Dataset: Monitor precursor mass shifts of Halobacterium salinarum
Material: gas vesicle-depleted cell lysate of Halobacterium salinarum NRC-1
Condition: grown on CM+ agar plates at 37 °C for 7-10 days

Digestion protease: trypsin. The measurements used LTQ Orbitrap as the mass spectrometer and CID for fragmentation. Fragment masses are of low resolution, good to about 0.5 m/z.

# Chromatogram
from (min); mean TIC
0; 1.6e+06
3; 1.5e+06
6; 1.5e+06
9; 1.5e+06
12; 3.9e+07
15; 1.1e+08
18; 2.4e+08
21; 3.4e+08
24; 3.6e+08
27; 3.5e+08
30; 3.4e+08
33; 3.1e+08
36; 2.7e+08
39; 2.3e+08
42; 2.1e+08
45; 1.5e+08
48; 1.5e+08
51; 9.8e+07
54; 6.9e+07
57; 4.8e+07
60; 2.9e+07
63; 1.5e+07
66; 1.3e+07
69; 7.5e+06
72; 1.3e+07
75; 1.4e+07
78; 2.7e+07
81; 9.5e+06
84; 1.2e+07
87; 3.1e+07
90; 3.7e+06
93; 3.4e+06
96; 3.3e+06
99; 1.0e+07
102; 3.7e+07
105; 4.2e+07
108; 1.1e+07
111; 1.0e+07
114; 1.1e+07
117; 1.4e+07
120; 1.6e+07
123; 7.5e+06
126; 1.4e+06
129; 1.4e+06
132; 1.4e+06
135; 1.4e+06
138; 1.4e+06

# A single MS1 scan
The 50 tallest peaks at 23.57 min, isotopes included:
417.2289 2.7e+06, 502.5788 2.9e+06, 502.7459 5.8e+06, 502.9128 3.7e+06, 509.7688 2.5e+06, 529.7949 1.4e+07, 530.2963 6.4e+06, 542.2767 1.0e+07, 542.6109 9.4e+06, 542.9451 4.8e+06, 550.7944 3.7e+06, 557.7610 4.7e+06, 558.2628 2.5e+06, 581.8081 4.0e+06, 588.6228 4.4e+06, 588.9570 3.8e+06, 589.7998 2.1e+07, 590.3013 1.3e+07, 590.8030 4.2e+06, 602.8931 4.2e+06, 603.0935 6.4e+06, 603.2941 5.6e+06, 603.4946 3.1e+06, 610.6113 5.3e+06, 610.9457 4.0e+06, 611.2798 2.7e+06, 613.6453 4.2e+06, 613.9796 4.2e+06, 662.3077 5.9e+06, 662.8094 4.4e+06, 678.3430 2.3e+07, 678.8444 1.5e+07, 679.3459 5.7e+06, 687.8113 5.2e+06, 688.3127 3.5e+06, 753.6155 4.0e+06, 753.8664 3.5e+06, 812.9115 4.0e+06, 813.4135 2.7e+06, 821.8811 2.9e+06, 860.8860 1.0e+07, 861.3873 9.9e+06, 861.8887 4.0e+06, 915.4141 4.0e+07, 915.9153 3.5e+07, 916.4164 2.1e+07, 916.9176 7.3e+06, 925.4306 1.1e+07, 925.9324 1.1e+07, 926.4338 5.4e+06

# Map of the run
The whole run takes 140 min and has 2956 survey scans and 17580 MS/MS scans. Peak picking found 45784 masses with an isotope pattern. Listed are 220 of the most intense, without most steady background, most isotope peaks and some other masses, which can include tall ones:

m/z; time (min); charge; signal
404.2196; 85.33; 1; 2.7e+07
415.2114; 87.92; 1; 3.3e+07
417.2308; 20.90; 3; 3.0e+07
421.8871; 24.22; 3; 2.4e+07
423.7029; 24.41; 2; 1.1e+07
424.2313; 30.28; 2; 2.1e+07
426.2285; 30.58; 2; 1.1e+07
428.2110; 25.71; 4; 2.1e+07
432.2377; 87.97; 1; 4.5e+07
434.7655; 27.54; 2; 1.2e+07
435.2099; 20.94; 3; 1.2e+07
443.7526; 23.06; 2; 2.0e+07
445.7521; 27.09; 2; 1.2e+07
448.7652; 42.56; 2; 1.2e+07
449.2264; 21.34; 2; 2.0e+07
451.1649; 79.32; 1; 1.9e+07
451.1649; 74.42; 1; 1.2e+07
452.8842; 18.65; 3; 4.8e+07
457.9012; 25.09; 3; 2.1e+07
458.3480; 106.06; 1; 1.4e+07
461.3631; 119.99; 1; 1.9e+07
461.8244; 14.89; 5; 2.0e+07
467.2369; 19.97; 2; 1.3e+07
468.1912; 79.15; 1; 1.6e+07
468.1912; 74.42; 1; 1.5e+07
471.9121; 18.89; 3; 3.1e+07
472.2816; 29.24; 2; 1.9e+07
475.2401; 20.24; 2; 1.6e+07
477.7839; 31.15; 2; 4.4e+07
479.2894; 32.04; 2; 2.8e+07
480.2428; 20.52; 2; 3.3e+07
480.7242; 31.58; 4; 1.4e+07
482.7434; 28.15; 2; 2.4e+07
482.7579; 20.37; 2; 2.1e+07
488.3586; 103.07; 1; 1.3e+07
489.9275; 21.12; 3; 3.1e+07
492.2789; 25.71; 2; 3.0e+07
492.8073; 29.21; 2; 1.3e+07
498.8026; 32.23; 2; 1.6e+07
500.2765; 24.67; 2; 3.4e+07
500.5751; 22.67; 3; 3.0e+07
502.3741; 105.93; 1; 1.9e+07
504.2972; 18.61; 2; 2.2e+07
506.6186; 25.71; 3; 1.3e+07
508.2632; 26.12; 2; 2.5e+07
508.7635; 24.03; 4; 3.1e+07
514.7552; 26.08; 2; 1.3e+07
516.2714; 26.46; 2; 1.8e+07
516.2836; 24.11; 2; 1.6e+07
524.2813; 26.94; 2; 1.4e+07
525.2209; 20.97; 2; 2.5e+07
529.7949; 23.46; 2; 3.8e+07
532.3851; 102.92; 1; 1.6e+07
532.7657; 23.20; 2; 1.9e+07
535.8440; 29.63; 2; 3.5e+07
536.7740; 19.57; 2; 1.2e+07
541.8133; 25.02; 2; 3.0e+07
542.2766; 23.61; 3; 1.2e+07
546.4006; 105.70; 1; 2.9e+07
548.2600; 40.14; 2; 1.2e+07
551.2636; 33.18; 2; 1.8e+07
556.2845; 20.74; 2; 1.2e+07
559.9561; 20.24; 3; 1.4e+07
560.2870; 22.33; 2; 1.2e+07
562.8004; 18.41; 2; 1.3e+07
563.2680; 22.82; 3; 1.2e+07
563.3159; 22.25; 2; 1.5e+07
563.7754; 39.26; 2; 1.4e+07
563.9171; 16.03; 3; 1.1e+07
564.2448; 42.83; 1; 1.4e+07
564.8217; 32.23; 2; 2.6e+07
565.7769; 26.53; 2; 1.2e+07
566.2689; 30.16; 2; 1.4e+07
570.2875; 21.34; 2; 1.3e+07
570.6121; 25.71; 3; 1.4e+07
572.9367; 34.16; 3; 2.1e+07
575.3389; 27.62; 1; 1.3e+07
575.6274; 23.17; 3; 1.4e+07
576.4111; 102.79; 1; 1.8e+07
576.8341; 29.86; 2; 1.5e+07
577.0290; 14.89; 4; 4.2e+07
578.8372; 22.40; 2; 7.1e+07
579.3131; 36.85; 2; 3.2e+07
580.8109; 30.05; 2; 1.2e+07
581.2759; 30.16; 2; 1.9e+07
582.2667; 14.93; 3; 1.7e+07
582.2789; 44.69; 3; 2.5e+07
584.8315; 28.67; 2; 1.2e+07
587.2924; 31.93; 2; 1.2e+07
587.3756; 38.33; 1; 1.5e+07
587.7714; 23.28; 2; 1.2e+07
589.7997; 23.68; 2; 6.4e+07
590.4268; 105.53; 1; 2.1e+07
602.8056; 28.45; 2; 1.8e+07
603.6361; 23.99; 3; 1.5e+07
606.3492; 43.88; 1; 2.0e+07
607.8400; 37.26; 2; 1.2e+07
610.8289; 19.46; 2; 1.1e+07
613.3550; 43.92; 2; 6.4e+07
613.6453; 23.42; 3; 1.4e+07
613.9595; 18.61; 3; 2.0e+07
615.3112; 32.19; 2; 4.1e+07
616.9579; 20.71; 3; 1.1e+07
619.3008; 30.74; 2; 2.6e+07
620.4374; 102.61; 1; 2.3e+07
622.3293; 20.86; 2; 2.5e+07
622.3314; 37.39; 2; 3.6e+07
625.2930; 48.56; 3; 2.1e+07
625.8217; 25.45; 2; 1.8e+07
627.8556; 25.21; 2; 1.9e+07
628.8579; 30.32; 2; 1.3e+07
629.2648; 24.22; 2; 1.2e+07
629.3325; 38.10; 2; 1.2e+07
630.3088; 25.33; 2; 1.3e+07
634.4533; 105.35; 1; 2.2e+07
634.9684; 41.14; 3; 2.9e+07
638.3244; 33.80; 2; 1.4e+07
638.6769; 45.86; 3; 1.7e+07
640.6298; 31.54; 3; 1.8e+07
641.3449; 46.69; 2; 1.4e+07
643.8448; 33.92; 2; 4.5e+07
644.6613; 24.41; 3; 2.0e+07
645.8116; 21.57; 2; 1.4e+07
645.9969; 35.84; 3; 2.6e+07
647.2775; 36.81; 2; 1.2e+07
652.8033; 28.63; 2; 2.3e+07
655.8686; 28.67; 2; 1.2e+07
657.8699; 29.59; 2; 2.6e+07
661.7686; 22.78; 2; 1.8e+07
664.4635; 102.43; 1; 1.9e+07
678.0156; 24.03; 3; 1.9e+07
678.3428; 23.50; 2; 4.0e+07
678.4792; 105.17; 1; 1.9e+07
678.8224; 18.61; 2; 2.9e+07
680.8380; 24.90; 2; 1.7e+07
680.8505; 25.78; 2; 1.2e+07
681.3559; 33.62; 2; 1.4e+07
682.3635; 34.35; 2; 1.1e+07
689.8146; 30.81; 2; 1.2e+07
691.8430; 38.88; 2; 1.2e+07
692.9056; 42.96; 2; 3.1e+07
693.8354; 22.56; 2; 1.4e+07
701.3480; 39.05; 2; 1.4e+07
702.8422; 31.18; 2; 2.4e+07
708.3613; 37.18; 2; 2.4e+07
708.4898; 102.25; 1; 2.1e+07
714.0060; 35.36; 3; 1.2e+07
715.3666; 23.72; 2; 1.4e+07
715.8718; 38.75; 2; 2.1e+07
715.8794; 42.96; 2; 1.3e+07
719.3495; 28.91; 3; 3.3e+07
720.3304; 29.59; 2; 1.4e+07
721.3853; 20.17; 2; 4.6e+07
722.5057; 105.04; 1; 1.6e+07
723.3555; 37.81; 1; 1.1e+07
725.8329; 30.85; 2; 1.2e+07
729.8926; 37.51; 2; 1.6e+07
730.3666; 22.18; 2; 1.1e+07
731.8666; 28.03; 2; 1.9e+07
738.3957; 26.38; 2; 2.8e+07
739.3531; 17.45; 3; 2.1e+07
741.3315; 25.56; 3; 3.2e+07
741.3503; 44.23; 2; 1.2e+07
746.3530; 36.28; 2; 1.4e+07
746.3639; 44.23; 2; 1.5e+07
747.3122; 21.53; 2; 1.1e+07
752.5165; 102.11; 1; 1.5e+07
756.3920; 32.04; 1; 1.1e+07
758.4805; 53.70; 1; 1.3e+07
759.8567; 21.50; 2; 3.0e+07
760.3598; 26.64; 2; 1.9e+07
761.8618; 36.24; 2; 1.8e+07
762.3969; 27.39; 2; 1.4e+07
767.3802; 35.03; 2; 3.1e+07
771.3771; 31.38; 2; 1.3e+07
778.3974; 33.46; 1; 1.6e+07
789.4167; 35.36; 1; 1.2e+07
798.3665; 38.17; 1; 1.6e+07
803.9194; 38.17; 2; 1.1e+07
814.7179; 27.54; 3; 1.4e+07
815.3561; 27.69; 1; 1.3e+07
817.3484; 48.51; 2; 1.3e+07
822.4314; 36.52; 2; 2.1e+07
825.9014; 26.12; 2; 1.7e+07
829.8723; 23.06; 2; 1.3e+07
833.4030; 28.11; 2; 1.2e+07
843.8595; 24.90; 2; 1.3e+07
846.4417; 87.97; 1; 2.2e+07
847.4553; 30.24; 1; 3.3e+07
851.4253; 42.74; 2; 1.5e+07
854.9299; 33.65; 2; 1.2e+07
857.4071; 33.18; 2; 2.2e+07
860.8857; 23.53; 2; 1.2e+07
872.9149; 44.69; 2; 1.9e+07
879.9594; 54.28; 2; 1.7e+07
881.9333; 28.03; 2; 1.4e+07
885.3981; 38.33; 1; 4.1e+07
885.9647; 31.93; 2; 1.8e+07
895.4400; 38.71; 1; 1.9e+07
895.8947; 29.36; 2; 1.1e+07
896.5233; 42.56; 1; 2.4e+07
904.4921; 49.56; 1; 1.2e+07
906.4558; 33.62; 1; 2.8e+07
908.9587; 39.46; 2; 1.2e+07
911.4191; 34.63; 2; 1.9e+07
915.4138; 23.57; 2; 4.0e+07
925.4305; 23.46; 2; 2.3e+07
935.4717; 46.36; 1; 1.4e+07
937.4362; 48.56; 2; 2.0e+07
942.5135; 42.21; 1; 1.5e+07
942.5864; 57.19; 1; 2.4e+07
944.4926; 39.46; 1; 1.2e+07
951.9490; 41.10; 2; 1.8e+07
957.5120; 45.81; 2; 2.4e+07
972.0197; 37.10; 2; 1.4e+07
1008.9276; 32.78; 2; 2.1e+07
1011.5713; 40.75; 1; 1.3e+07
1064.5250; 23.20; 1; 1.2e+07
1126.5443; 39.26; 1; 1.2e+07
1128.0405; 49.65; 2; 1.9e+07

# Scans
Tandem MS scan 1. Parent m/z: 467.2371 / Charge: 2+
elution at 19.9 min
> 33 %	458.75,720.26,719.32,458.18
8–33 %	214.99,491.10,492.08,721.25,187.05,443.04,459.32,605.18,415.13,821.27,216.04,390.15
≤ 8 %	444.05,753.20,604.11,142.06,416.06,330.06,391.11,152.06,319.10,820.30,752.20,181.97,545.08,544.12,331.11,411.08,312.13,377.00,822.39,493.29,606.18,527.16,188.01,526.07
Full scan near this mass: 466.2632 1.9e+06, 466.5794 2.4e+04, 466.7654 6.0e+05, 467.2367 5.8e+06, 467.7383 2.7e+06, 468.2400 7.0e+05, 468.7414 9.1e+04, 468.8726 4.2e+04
Sequence: LTDITAHY
Confidence: very high, 99%
Identified fragments: 181.97 y1 | 187.05 a2 | 214.99 b2 | 312.13 b3-H2O | 319.10 y2 | 330.06 b3 | 390.15 y3 | 415.13 a4 | 443.04 b4 | 458.18 parent-H2O++ | 491.10 y4 | 526.07 b5-H2O | 544.12 b5 | 604.11 y5 | 719.32 y6 | 752.20 b7 | 820.30 y7

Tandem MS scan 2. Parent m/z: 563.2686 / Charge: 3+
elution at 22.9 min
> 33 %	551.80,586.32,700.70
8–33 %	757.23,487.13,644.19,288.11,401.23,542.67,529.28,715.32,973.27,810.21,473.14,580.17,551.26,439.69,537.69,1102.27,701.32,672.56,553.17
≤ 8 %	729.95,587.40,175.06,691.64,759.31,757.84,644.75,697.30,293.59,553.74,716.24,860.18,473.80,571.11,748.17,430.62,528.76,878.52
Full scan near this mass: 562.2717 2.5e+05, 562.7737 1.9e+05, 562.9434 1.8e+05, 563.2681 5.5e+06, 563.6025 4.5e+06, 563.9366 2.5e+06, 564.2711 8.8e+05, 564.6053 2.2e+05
Sequence: GIEHDEEYEGQLLR
Confidence: very high, 99%
Identified fragments: 175.06 y1 | 288.11 y2 | 293.59 y5++ | 401.23 y3 | 430.62 y7-H2O++ | 439.69 y7++ | 487.13 b8++ | 529.28 y4 | 542.67 b9-H2O++ | 551.80 b9++ | 571.11 b10-H2O++ | 580.17 b10++ | 586.32 y5 | 587.40 y5 iso1 | 644.19 b11++ | 691.64 b12-H2O++ | 697.30 y6-H2O | 700.70 b12++ | 715.32 y6 | 716.24 y6 iso1 | 748.17 b13-H2O++ | 757.23 b13++ | 759.31 y12++ | 810.21 b7 | 878.52 y7 | 973.27 b8 | 1102.27 b9

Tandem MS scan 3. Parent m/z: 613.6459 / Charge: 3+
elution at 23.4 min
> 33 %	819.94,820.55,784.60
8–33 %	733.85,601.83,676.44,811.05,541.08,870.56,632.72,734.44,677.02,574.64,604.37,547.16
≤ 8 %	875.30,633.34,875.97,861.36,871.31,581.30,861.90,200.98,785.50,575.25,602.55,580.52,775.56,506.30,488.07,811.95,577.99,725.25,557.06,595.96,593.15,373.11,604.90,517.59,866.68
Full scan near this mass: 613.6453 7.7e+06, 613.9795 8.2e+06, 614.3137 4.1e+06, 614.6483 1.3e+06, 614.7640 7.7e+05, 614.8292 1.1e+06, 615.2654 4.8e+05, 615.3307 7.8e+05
Sequence: VTATDSGPVHLEQDITR
Confidence: very high, 99%
Identified fragments: 506.30 y8++ | 547.16 y9-H2O++ or y15+++ | 676.44 y12++ | 733.85 y13++ | 775.56 y14-H2O++ | 784.60 y14++ | 811.05 y15-H2O++ | 819.94 y15++ | 870.56 y16++

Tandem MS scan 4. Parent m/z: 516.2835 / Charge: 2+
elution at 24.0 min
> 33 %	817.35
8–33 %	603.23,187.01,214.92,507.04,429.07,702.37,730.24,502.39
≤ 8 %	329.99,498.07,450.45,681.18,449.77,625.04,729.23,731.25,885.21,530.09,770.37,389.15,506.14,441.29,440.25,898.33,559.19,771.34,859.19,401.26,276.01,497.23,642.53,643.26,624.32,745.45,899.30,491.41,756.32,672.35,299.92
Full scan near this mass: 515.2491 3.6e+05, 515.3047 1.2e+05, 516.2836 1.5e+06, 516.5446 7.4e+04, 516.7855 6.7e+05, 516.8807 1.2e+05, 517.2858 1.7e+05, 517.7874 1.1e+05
Sequence: DVDVTIIEK
Confidence: very high, 99%
Identified fragments: 187.01 a2 | 214.92 b2 | 276.01 y2 | 329.99 b3 | 389.15 y3 | 429.07 b4 | 502.39 y4 | 507.04 parent-H2O++ | 530.09 b5 | 603.23 y5 | 643.26 b6 | 702.37 y6 | 756.32 b7 | 817.35 y7 | 885.21 b8 | 898.33 y8-H2O

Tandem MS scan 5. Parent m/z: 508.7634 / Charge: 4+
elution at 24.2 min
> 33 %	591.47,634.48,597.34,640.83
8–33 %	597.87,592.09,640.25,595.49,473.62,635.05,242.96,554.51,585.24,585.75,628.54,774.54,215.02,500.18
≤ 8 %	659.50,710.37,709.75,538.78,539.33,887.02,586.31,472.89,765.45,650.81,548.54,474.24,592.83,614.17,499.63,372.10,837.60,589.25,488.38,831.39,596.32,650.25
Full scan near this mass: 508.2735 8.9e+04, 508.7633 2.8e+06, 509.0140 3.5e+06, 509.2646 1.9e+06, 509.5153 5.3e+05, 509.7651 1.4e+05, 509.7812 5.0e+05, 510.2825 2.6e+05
Sequence: IEELETQLHHGEQEVIK
Confidence: very high, 99%
Identified fragments: 215.02 a2 | 372.10 b3 | 473.62 y12+++ | 488.38 y4 | 554.51 y14+++ | 591.47 y15-H2O+++ or b15+++ | 595.49 y10++ | 597.34 y15+++ | 614.17 b5 | 634.48 y16-H2O+++ | 659.50 y11++ | 709.75 y12++ | 765.45 y13-H2O++ | 774.54 y13++ | 837.60 b14++

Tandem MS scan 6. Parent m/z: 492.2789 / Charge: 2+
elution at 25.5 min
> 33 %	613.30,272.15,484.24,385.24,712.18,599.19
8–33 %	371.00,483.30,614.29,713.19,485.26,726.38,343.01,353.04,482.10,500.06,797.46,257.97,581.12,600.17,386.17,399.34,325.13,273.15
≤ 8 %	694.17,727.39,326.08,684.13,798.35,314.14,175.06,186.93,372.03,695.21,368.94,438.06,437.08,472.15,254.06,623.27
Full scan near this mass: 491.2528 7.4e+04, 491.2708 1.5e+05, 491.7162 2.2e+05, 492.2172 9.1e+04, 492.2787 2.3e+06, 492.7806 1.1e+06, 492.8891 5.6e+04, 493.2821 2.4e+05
Sequence: ADALEVIPR
Confidence: very high, 99%
Identified fragments: 175.06 y1 | 186.93 b2 | 254.06 y2-H2O | 257.97 b3 | 272.15 y2 | 353.04 b4-H2O | 371.00 b4 | 372.03 b4 iso1 | 385.24 y3 | 386.17 y3 iso1 | 399.34 y7++ | 472.15 a5 | 482.10 b5-H2O | 483.30 parent-H2O++ | 484.24 y4 | 485.26 y4 iso1 | 500.06 b5 | 581.12 b6-H2O | 599.19 b6 | 600.17 b6 iso1 | 613.30 y5 | 614.29 y5 iso1 | 694.17 b7-H2O | 695.21 b7-H2O iso1 | 712.18 b7 | 713.19 b7 iso1 | 726.38 y6 | 727.39 y6 iso1 | 797.46 y7 | 798.35 y7 iso1

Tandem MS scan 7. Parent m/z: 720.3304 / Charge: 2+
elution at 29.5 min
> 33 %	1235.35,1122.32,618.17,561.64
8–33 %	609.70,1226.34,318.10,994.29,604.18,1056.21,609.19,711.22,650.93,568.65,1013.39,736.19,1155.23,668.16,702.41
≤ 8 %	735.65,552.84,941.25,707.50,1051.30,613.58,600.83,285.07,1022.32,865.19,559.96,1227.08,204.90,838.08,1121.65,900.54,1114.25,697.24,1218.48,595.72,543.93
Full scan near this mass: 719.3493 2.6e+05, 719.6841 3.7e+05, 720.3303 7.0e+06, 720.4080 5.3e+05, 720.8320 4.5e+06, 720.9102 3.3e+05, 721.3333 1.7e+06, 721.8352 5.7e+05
Sequence: NVAVDNHDEGALW
Confidence: very high, 99%
Identified fragments: 204.90 y1 | 285.07 b3 | 318.10 y2 | 561.64 b11++ | 609.19 b12-H2O++ | 613.58 y11++ | 618.17 b12++ | 711.22 parent-H2O++ | 865.19 b8 | 941.25 y8 | 994.29 b9 | 1051.30 b10 | 1056.21 y9 | 1122.32 b11 | 1155.23 y10 | 1218.48 b12-NH3 | 1226.34 y11 | 1235.35 b12

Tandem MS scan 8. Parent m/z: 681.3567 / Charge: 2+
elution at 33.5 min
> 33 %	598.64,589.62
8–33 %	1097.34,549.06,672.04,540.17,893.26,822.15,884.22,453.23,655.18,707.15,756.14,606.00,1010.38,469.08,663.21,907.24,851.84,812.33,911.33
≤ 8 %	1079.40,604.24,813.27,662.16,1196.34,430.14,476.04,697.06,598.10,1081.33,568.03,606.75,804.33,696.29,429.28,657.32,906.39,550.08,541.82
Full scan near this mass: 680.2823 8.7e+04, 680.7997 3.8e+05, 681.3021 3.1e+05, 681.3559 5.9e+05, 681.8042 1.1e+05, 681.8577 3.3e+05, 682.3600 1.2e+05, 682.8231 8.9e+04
Sequence: VQQIADTGANVVF
Confidence: very high, 99%
Identified fragments: 469.08 b4 | 540.17 b5 | 549.06 y5 | 550.08 y5 iso1 | 606.00 y6 | 655.18 b6 | 672.04 parent-H2O++ | 707.15 y7 | 756.14 b7 | 804.33 y8-H2O | 822.15 y8 | 884.22 b9 | 893.26 y9 | 1079.40 b11-H2O | 1097.34 b11 | 1196.34 b12

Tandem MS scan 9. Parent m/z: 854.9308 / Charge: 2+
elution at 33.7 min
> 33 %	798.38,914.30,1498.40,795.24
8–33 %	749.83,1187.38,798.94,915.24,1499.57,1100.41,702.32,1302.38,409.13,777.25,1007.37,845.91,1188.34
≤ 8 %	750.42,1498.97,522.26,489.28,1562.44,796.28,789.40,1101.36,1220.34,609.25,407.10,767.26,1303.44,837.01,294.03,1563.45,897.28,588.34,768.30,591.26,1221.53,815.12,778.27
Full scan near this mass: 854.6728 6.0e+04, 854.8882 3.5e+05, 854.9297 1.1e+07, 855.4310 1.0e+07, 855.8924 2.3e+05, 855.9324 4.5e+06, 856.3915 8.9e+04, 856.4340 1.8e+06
Sequence: LPPVDSWPDNVNLDK
Confidence: very high, 99%
Identified fragments: 407.10 b4 | 409.13 y7++ | 489.28 y4 | 522.26 b5 | 588.34 y5 | 591.26 b6-H2O | 609.25 b6 | 702.32 y6 | 749.83 y13++ | 767.26 a7 | 777.25 b7-H2O | 778.27 b7-H2O iso1 | 789.40 y14-H2O++ | 795.24 b7 | 796.28 b7 iso1 | 798.38 y14++ | 845.91 parent-H2O++ | 897.28 y8-NH3 | 914.30 y8 | 915.24 y8 iso1 | 1007.37 b9 | 1100.41 y9 | 1101.36 y9 iso1 | 1187.38 y10 | 1188.34 y10 iso1 | 1220.34 b11 | 1221.53 b11 iso1 | 1302.38 y11 | 1303.44 y11 iso1 | 1498.40 y13 | 1562.44 b14 | 1563.45 b14 iso1

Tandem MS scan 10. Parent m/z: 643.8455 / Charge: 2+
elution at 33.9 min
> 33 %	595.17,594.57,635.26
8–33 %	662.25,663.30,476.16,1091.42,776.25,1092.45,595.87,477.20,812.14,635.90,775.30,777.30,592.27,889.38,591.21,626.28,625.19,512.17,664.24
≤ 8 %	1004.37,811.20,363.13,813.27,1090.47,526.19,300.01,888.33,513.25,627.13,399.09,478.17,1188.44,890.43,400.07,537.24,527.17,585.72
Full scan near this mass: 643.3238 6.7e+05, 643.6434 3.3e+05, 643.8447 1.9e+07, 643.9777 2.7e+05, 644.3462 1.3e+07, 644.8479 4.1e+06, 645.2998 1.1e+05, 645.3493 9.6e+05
Sequence: VPSDLIADLSEK
Confidence: very high, 99%
Identified fragments: 363.13 y3 | 399.09 b4 | 476.16 y4 | 512.17 b5 | 591.21 y5 | 594.57 y11++ | 625.19 b6 | 662.25 y6 | 775.30 y7 | 811.20 b8 | 888.33 y8 | 1090.47 y10

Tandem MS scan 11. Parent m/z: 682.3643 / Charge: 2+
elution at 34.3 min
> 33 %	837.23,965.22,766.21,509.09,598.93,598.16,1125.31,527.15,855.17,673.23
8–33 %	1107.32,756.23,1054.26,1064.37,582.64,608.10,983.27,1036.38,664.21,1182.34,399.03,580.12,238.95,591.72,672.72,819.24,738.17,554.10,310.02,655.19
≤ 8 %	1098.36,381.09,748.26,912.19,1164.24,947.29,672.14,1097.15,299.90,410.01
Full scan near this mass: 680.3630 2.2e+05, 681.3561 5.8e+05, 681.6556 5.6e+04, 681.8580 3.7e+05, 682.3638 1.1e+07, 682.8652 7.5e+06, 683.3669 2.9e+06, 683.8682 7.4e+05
Sequence: VSIVGAAGTVGAAAGY
Confidence: very high, 99%
Identified fragments: 238.95 y2 | 299.90 b3 | 310.02 y3 | 399.03 b4 | 509.09 y6 | 527.15 b6 | 580.12 b7-H2O | 598.16 b7 | 608.10 y7 | 655.19 b8 | 673.23 parent-H2O++ | 738.17 b9-H2O | 748.26 y9-H2O | 756.23 b9 | 766.21 y9 | 819.24 y10-H2O | 837.23 y10 | 855.17 b10 | 912.19 b11 | 947.29 y12-H2O | 965.22 y12 | 983.27 b12 | 1036.38 b13-H2O | 1054.26 b13 | 1064.37 y13 | 1125.31 b14 | 1182.34 b15

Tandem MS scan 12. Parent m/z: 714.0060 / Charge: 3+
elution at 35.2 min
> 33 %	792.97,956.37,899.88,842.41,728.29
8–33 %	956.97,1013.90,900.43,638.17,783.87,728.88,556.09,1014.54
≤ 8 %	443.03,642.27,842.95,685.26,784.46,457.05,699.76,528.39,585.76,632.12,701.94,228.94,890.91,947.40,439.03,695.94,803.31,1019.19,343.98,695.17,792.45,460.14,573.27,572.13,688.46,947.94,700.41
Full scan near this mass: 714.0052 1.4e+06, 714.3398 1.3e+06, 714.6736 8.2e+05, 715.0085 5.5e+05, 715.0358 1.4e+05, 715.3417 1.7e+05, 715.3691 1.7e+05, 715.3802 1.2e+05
Sequence: IDIDVEGDLDDHDDLTAIR
Confidence: very high, 99%
Identified fragments: 228.94 b2 | 439.03 b4-H2O | 443.03 y4-NH3 | 457.05 b4 | 460.14 y4 | 528.39 y9++ | 556.09 b5 | 573.27 y5 | 585.76 y10++ | 638.17 y17+++ | 642.27 y11++ | 685.26 b6 | 699.76 y12++ | 728.29 y13++ | 783.87 y14-H2O++ or b14++ | 792.97 y14++ | 803.31 y7 | 842.41 y15++ | 899.88 y16++ | 947.40 y17-H2O++ | 956.37 y17++ | 1013.90 y18++

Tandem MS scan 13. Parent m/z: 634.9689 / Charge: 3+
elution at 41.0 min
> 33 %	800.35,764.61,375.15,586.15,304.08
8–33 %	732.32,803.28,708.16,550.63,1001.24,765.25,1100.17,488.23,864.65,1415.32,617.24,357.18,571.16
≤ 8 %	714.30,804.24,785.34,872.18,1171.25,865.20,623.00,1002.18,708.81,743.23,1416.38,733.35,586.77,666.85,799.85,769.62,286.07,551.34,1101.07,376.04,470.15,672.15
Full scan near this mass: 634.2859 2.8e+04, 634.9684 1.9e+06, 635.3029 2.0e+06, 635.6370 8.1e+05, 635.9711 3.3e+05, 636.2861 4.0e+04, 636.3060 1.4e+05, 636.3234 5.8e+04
Sequence: LGEAAETAEEVADELAER
Confidence: very high, 99%
Identified fragments: 304.08 y2 | 357.18 y3-H2O | 375.15 y3 | 376.04 y3 iso1 | 470.15 y4-H2O | 488.23 y4 | 550.63 b11++ | 571.16 b6 | 586.15 b12++ | 617.24 y5 | 666.85 y12++ | 672.15 b7 | 708.16 b14++ | 714.30 y6-H2O | 732.32 y6 | 733.35 y6 iso1 | 743.23 b8 | 764.61 b15++ | 785.34 y7-H2O | 800.35 b16++ | 803.28 y7 | 804.24 y7 iso1 | 864.65 b17++ | 872.18 b9 | 1001.24 b10 | 1002.18 b10 iso1 | 1100.17 b11 | 1101.07 b11 iso1 | 1171.25 b12 | 1415.32 b14 | 1416.38 b14 iso1

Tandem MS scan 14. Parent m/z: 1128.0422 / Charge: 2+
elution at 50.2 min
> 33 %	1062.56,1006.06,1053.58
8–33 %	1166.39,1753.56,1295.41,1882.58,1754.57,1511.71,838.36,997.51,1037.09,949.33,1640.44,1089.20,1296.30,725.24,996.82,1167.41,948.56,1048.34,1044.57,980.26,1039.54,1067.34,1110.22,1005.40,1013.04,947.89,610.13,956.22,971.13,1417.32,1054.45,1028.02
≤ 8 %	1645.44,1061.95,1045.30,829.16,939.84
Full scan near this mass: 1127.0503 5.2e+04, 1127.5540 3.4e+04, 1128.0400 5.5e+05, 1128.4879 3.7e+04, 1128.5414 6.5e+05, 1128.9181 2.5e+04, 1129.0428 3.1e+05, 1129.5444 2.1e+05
Sequence: MEHLVDINDVESEEIEQLL
Confidence: very high, 99%
Identified fragments: 610.13 b5 | 725.24 b6 | 838.36 b7 | 1006.06 b17++ | 1053.58 y18-H2O++ or b18-H2O++ | 1062.56 y18++ or b18++ | 1067.34 b9 | 1089.20 y9 | 1166.39 b10 | 1167.41 b10 iso1 | 1295.41 b11 | 1296.30 b11 iso1 | 1417.32 y12 | 1511.71 b13 | 1640.44 b14 | 1645.44 y14 | 1753.56 b15 | 1754.57 b15 iso1 | 1882.58 b16

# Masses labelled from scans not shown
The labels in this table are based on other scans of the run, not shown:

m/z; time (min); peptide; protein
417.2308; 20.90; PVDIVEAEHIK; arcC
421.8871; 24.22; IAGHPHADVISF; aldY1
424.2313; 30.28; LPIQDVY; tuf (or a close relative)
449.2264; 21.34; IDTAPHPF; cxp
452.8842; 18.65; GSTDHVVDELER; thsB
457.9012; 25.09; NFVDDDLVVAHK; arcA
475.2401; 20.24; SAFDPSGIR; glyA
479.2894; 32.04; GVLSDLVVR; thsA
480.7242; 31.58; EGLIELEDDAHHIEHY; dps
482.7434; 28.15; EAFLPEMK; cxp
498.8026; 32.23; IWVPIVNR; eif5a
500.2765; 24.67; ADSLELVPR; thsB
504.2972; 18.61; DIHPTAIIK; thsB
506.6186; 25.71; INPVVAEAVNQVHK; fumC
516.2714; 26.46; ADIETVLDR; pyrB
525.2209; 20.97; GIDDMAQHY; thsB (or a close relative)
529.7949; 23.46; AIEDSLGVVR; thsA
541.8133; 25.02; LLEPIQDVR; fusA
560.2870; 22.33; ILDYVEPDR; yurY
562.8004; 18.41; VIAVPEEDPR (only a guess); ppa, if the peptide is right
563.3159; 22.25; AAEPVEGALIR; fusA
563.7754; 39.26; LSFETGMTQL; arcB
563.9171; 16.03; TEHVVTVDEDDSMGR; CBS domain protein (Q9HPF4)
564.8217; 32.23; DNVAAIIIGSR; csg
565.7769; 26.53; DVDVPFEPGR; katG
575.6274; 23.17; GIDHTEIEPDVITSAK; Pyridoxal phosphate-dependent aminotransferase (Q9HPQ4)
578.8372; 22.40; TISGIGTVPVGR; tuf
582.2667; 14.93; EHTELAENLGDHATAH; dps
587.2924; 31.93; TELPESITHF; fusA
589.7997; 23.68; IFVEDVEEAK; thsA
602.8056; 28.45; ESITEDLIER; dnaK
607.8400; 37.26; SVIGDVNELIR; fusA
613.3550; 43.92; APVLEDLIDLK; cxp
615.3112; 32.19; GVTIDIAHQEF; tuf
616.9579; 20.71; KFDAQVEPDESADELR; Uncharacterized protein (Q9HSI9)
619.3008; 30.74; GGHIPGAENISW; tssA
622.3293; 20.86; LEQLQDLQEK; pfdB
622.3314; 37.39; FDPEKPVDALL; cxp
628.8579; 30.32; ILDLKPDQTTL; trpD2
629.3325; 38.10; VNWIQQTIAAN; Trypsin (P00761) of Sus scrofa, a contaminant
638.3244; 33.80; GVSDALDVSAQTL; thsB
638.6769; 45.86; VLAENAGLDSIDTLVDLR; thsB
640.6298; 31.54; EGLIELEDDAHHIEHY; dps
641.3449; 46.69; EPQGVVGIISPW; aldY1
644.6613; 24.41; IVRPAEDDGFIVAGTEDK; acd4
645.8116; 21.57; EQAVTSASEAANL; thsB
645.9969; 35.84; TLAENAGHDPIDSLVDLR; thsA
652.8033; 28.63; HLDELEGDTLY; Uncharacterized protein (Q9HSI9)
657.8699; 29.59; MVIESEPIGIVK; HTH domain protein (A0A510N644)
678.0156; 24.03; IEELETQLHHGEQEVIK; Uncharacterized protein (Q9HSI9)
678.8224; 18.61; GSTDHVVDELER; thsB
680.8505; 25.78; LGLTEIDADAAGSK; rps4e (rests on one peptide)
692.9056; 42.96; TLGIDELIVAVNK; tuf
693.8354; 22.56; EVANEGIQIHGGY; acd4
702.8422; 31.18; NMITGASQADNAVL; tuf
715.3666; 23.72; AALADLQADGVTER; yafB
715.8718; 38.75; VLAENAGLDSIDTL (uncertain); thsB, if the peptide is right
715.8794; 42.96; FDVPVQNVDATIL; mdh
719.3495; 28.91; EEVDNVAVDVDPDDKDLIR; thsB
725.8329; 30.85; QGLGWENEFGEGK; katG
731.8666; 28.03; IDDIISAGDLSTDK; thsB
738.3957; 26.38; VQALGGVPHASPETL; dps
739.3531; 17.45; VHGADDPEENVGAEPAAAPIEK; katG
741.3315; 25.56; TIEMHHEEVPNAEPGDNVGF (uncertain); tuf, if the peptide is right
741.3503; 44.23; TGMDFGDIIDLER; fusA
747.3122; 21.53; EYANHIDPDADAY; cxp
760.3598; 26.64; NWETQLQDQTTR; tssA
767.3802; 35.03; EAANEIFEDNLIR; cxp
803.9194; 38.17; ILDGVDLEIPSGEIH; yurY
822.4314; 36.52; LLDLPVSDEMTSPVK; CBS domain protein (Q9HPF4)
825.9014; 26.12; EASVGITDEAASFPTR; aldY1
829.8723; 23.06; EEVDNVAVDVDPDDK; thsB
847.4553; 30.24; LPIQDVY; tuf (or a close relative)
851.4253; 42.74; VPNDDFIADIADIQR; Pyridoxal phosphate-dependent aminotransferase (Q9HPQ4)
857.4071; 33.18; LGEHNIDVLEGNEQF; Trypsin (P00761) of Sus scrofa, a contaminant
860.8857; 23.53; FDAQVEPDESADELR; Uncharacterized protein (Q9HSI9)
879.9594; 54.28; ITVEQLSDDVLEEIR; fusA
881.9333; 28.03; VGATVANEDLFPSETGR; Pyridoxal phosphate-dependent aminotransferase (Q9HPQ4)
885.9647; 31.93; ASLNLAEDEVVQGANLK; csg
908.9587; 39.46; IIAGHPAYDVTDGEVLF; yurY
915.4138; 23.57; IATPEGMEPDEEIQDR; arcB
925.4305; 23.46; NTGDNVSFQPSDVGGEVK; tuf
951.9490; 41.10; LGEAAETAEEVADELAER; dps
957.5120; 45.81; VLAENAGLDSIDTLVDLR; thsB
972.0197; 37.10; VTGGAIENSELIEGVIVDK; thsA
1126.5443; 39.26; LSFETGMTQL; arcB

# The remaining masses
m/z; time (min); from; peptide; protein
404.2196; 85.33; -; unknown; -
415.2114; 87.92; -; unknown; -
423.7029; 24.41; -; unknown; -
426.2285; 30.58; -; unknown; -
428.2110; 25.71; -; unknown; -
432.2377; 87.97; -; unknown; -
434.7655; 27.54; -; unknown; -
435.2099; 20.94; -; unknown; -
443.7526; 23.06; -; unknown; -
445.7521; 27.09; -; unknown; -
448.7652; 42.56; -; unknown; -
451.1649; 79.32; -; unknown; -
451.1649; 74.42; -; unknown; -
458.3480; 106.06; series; likely a PEG-type polymer or detergent, one of a series 44.026 Da apart in neutral mass; -
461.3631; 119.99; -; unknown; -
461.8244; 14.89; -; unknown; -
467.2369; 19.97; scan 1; LTDITAHY; Pyridoxal phosphate-dependent aminotransferase (Q9HPQ4)
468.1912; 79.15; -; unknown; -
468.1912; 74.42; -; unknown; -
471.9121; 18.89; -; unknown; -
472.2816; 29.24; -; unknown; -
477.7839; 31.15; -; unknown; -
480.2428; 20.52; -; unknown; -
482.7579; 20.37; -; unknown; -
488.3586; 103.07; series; likely a PEG-type polymer or detergent, one of a series 44.026 Da apart in neutral mass; -
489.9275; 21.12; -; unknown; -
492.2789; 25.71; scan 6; ADALEVIPR; thsA
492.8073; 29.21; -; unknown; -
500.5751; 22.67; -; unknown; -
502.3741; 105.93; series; likely a PEG-type polymer or detergent, one of a series 44.026 Da apart in neutral mass; -
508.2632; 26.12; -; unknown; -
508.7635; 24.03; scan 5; IEELETQLHHGEQEVIK; Uncharacterized protein (Q9HSI9)
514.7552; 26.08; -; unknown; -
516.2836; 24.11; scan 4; DVDVTIIEK; thi4
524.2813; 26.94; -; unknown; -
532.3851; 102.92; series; likely a PEG-type polymer or detergent, one of a series 44.026 Da apart in neutral mass; -
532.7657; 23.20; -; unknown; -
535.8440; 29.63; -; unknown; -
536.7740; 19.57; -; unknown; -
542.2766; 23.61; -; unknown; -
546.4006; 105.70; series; likely a PEG-type polymer or detergent, one of a series 44.026 Da apart in neutral mass; -
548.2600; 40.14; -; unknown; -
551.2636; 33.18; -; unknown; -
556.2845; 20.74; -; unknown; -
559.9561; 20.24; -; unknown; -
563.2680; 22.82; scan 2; GIEHDEEYEGQLLR; CBS domain protein (Q9HPF4)
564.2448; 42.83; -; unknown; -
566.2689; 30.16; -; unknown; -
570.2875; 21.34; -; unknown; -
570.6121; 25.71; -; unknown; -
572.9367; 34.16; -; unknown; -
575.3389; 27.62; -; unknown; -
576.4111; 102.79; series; likely a PEG-type polymer or detergent, one of a series 44.026 Da apart in neutral mass; -
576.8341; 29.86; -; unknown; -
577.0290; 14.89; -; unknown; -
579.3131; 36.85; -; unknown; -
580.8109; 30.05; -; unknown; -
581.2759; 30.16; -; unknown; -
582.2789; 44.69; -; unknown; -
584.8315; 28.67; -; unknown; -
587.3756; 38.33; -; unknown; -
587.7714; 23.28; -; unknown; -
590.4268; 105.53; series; likely a PEG-type polymer or detergent, one of a series 44.026 Da apart in neutral mass; -
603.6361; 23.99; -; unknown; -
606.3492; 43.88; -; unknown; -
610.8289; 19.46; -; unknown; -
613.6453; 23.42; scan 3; VTATDSGPVHLEQDITR; dnaK
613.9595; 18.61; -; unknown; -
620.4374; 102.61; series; likely a PEG-type polymer or detergent, one of a series 44.026 Da apart in neutral mass; -
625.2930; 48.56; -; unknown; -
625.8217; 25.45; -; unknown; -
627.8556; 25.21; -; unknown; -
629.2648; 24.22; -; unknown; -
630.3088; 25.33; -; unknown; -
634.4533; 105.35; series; likely a PEG-type polymer or detergent, one of a series 44.026 Da apart in neutral mass; -
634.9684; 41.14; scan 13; LGEAAETAEEVADELAER; dps
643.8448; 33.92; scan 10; VPSDLIADLSEK; cxp
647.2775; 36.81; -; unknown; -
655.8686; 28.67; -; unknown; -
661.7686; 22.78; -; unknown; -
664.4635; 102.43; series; likely a PEG-type polymer or detergent, one of a series 44.026 Da apart in neutral mass; -
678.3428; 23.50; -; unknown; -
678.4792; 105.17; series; likely a PEG-type polymer or detergent, one of a series 44.026 Da apart in neutral mass; -
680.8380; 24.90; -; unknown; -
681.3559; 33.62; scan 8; VQQIADTGANVVF; thsB
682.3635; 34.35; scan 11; VSIVGAAGTVGAAAGY; mdh
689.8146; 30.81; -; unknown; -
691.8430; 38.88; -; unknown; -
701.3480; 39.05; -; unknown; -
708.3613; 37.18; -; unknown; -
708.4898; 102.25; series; likely a PEG-type polymer or detergent, one of a series 44.026 Da apart in neutral mass; -
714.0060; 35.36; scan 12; IDIDVEGDLDDHDDLTAIR; OsmC domain protein (A0A510N613)
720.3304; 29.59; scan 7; NVAVDNHDEGALW; sod1 (or a close relative)
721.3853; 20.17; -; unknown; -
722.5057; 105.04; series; likely a PEG-type polymer or detergent, one of a series 44.026 Da apart in neutral mass; -
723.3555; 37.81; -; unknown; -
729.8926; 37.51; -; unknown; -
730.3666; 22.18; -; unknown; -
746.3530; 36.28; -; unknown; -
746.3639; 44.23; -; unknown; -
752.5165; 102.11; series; likely a PEG-type polymer or detergent, one of a series 44.026 Da apart in neutral mass; -
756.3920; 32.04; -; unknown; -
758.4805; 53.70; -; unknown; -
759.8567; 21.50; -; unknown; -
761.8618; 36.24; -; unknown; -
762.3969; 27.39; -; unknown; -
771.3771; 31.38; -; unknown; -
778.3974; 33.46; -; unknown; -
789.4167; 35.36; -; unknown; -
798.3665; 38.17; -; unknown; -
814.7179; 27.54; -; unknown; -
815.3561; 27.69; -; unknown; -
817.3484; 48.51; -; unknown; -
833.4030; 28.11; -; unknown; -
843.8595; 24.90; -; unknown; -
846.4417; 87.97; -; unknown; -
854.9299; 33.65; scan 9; LPPVDSWPDNVNLDK; katG
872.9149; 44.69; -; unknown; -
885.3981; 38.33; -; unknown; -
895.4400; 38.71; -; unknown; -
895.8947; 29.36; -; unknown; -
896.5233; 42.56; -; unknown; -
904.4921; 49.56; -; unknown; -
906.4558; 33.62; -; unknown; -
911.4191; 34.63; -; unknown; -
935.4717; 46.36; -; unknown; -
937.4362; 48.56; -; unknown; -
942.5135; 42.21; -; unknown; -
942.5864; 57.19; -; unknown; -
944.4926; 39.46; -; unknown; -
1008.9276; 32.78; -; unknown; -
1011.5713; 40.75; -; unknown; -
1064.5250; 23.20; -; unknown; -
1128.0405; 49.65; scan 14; MEHLVDINDVESEEIEQLL; arcB

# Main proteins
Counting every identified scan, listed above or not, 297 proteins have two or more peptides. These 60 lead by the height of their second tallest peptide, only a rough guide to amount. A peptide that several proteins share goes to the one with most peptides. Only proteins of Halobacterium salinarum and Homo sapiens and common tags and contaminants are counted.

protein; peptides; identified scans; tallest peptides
Thermosome subunit beta (thsB, Q9HNI0); 26; 55; 4.8e+07 4.6e+07 3.4e+07
Metal-dependent carboxypeptidase (cxp, Q9HMB7); 24; 36; 6.4e+07 4.5e+07 4.4e+07
Elongation factor 1-alpha (tuf, Q9HM89); 13; 22; 7.1e+07 4.1e+07 3.2e+07
Thermosome subunit alpha (thsA, Q9HN70); 15; 26; 6.4e+07 3.8e+07 3.0e+07
DNA protection during starvation protein (dps, Q9HMP7); 9; 15; 2.9e+07 2.8e+07 1.8e+07
Uncharacterized protein (VNG_0207H, Q9HSI9); 9; 13; 3.1e+07 2.3e+07 1.2e+07
Trypsin (P00761, Sus scrofa), a common contaminant; 5; 5; 5.0e+07 2.2e+07 1.2e+07
Ornithine carbamoyltransferase, catabolic (arcB, Q48296); 10; 19; 4.0e+07 1.9e+07 1.4e+07
Probable thiosulfate sulfurtransferase (tssA, Q9HMT7); 10; 13; 2.6e+07 1.9e+07 5.9e+06
Cell surface glycoprotein (csg, P0DME1); 13; 17; 2.6e+07 1.8e+07 6.9e+06
Elongation factor 2 (fusA, Q9HM85); 34; 50; 3.0e+07 1.7e+07 1.5e+07
Aldehyde dehydrogenase (aldY1, Q9HMJ6); 12; 13; 2.4e+07 1.7e+07 1.4e+07
Pyridoxal phosphate-dependent aminotransferase (VNG_1524C, Q9HPQ4); 14; 23; 1.5e+07 1.5e+07 1.4e+07
Chaperone protein DnaK (dnaK, Q9HRY2); 16; 23; 1.8e+07 1.4e+07 1.1e+07
Acyl-CoA dehydrogenase (acd4, Q9HRI6); 8; 12; 2.0e+07 1.4e+07 1.0e+07
Catalase-peroxidase (katG, O73955); 23; 31; 2.1e+07 1.2e+07 1.2e+07
ABC transporter, ATP-binding protein (yurY, Q9HRV7); 13; 21; 1.2e+07 1.2e+07 1.1e+07
CBS domain protein (VNG_1663C, Q9HPF4); 5; 9; 2.1e+07 1.2e+07 1.1e+07
Aspartate carbamoyltransferase catalytic subunit (pyrB, Q9HHN4); 8; 12; 1.8e+07 1.1e+07 7.8e+06
Malate dehydrogenase (mdh, Q9HMV8); 5; 8; 1.3e+07 1.1e+07 1.1e+07
Vitamin B12-dependent ribonucleotide reductase (nrdB2, Q9HPG8); 20; 23; 1.1e+07 1.0e+07 7.7e+06
Superoxide dismutase [Mn] 1 (sod1, P09737); 5; 7; 1.4e+07 9.9e+06 2.8e+06
Adenosylhomocysteinase (ahcY, Q9HN50); 6; 10; 1.1e+07 9.7e+06 7.2e+06
Thiamine thiazole synthase (thi4, Q9HMC7); 7; 9; 1.6e+07 9.7e+06 6.5e+06
A-type ATP synthase subunit B (atpB, Q9HNE4); 14; 18; 9.8e+06 9.6e+06 8.1e+06
A-type ATP synthase subunit A (atpA, Q9HNE3); 9; 12; 1.1e+07 9.6e+06 6.6e+06
Aldehyde dehydrogenase (aldY2, Q9HRB5); 13; 18; 9.5e+06 9.2e+06 7.7e+06
Ferredoxin (fdx, P00216); 10; 18; 9.4e+06 9.2e+06 7.2e+06
Inorganic pyrophosphatase (ppa, Q9HSF3); 7; 9; 1.3e+07 9.0e+06 3.3e+06
OsmC domain protein (VNG_1041a, A0A510N613); 7; 8; 1.2e+07 8.9e+06 3.7e+06
Peptidase S9 family protein (VNG_0409C, Q9HS46); 7; 7; 9.7e+06 8.5e+06 7.3e+06
Thioredoxin (trxA2, Q9HMD0); 4; 7; 9.1e+06 8.4e+06 3.2e+06
Arginine deiminase (arcA, B0R9X5); 7; 9; 2.1e+07 8.3e+06 6.5e+06
SufB domain protein (sufB2, Q9HRV5); 11; 15; 8.3e+06 8.2e+06 5.7e+06
Phosphoribosyl transferase (trpD2, Q9HNW7); 4; 4; 1.3e+07 7.6e+06 2.2e+06
Aminopeptidase (Homolog to leucyl aminopeptidase/ aminopeptidase T) (pepB3, Q9HMH0); 7; 11; 7.3e+06 7.2e+06 4.8e+06
Salactin (VNG_0153C, Q9HSN1); 3; 4; 9.2e+06 6.6e+06 2.6e+06
Small ribosomal subunit protein eS24 (rps24e, Q9HNL4); 3; 5; 6.9e+06 6.1e+06 7.6e+05
Aconitase (can, Q9HMF1); 12; 15; 1.1e+07 5.9e+06 5.8e+06
DNA repair and recombination protein RadA (radA, Q9HMM4); 6; 8; 8.7e+06 5.6e+06 4.3e+06
Aldehyde reductase (yafB, Q9HS02); 8; 11; 1.4e+07 5.5e+06 4.9e+06
Fumarate hydratase class II (fumC, Q9HQ29); 9; 11; 1.3e+07 5.4e+06 4.0e+06
Protein translation factor SUI1 homolog (VNG_2584C, Q9HME3); 2; 2; 6.7e+06 5.1e+06
NADH dehydrogenase (yjlD, Q9HR27); 6; 7; 6.6e+06 5.0e+06 1.2e+06
Glutamate dehydrogenase B (gdhB, P0DMG4); 5; 7; 7.4e+06 5.0e+06 5.0e+06
2-oxoglutarate synthase subunit KorA (korA, Q9HQJ9); 10; 12; 6.3e+06 4.9e+06 2.1e+06
2-ketoglutarate ferredoxin oxidoreductase (Beta) (korB, F2Z6I7); 5; 7; 8.3e+06 4.7e+06 2.7e+06
D-3-phosphoglycerate dehydrogenase (serA1, Q9HMR0); 6; 6; 4.9e+06 4.7e+06 4.2e+06
enoyl-CoA hydratase (hbd2, Q9HQ61); 10; 11; 4.6e+06 4.5e+06 2.9e+06
Glycolaldehyde reductase (VNG_6270G, Q9HHR2); 7; 8; 8.0e+06 4.5e+06 1.3e+06
isocitrate dehydrogenase (NADP(+)) (icd, Q9HNZ7); 9; 11; 6.7e+06 4.4e+06 4.3e+06
Uncharacterized protein (VNG_1092C, Q9HQM4); 9; 10; 4.5e+06 4.4e+06 2.4e+06
Carbamate kinase (arcC, Q48295); 8; 9; 3.0e+07 4.4e+06 1.6e+06
acetyl-CoA C-acyltransferase (aca, Q9HNK4); 6; 7; 5.2e+06 4.4e+06 1.1e+06
Protein CdcH (cdcH, Q9HPF0); 20; 21; 5.3e+06 4.2e+06 3.2e+06
HEAT-PBS family protein (VNG_0782H, Q9HRA8); 5; 7; 4.7e+06 4.2e+06 2.7e+06
Serine hydroxymethyltransferase (glyA, Q9HPY5); 5; 5; 1.6e+07 4.2e+06 1.2e+06
Prefoldin subunit beta (pfdB, Q9HSH0); 8; 14; 2.5e+07 4.1e+06 2.3e+06
Inosine-5'-monophosphate dehydrogenase (guaB, Q9HQU4); 8; 11; 5.8e+06 4.1e+06 2.2e+06
Quinone oxidoreductase (yfmJ, Q9HR85); 6; 6; 5.6e+06 4.1e+06 2.9e+06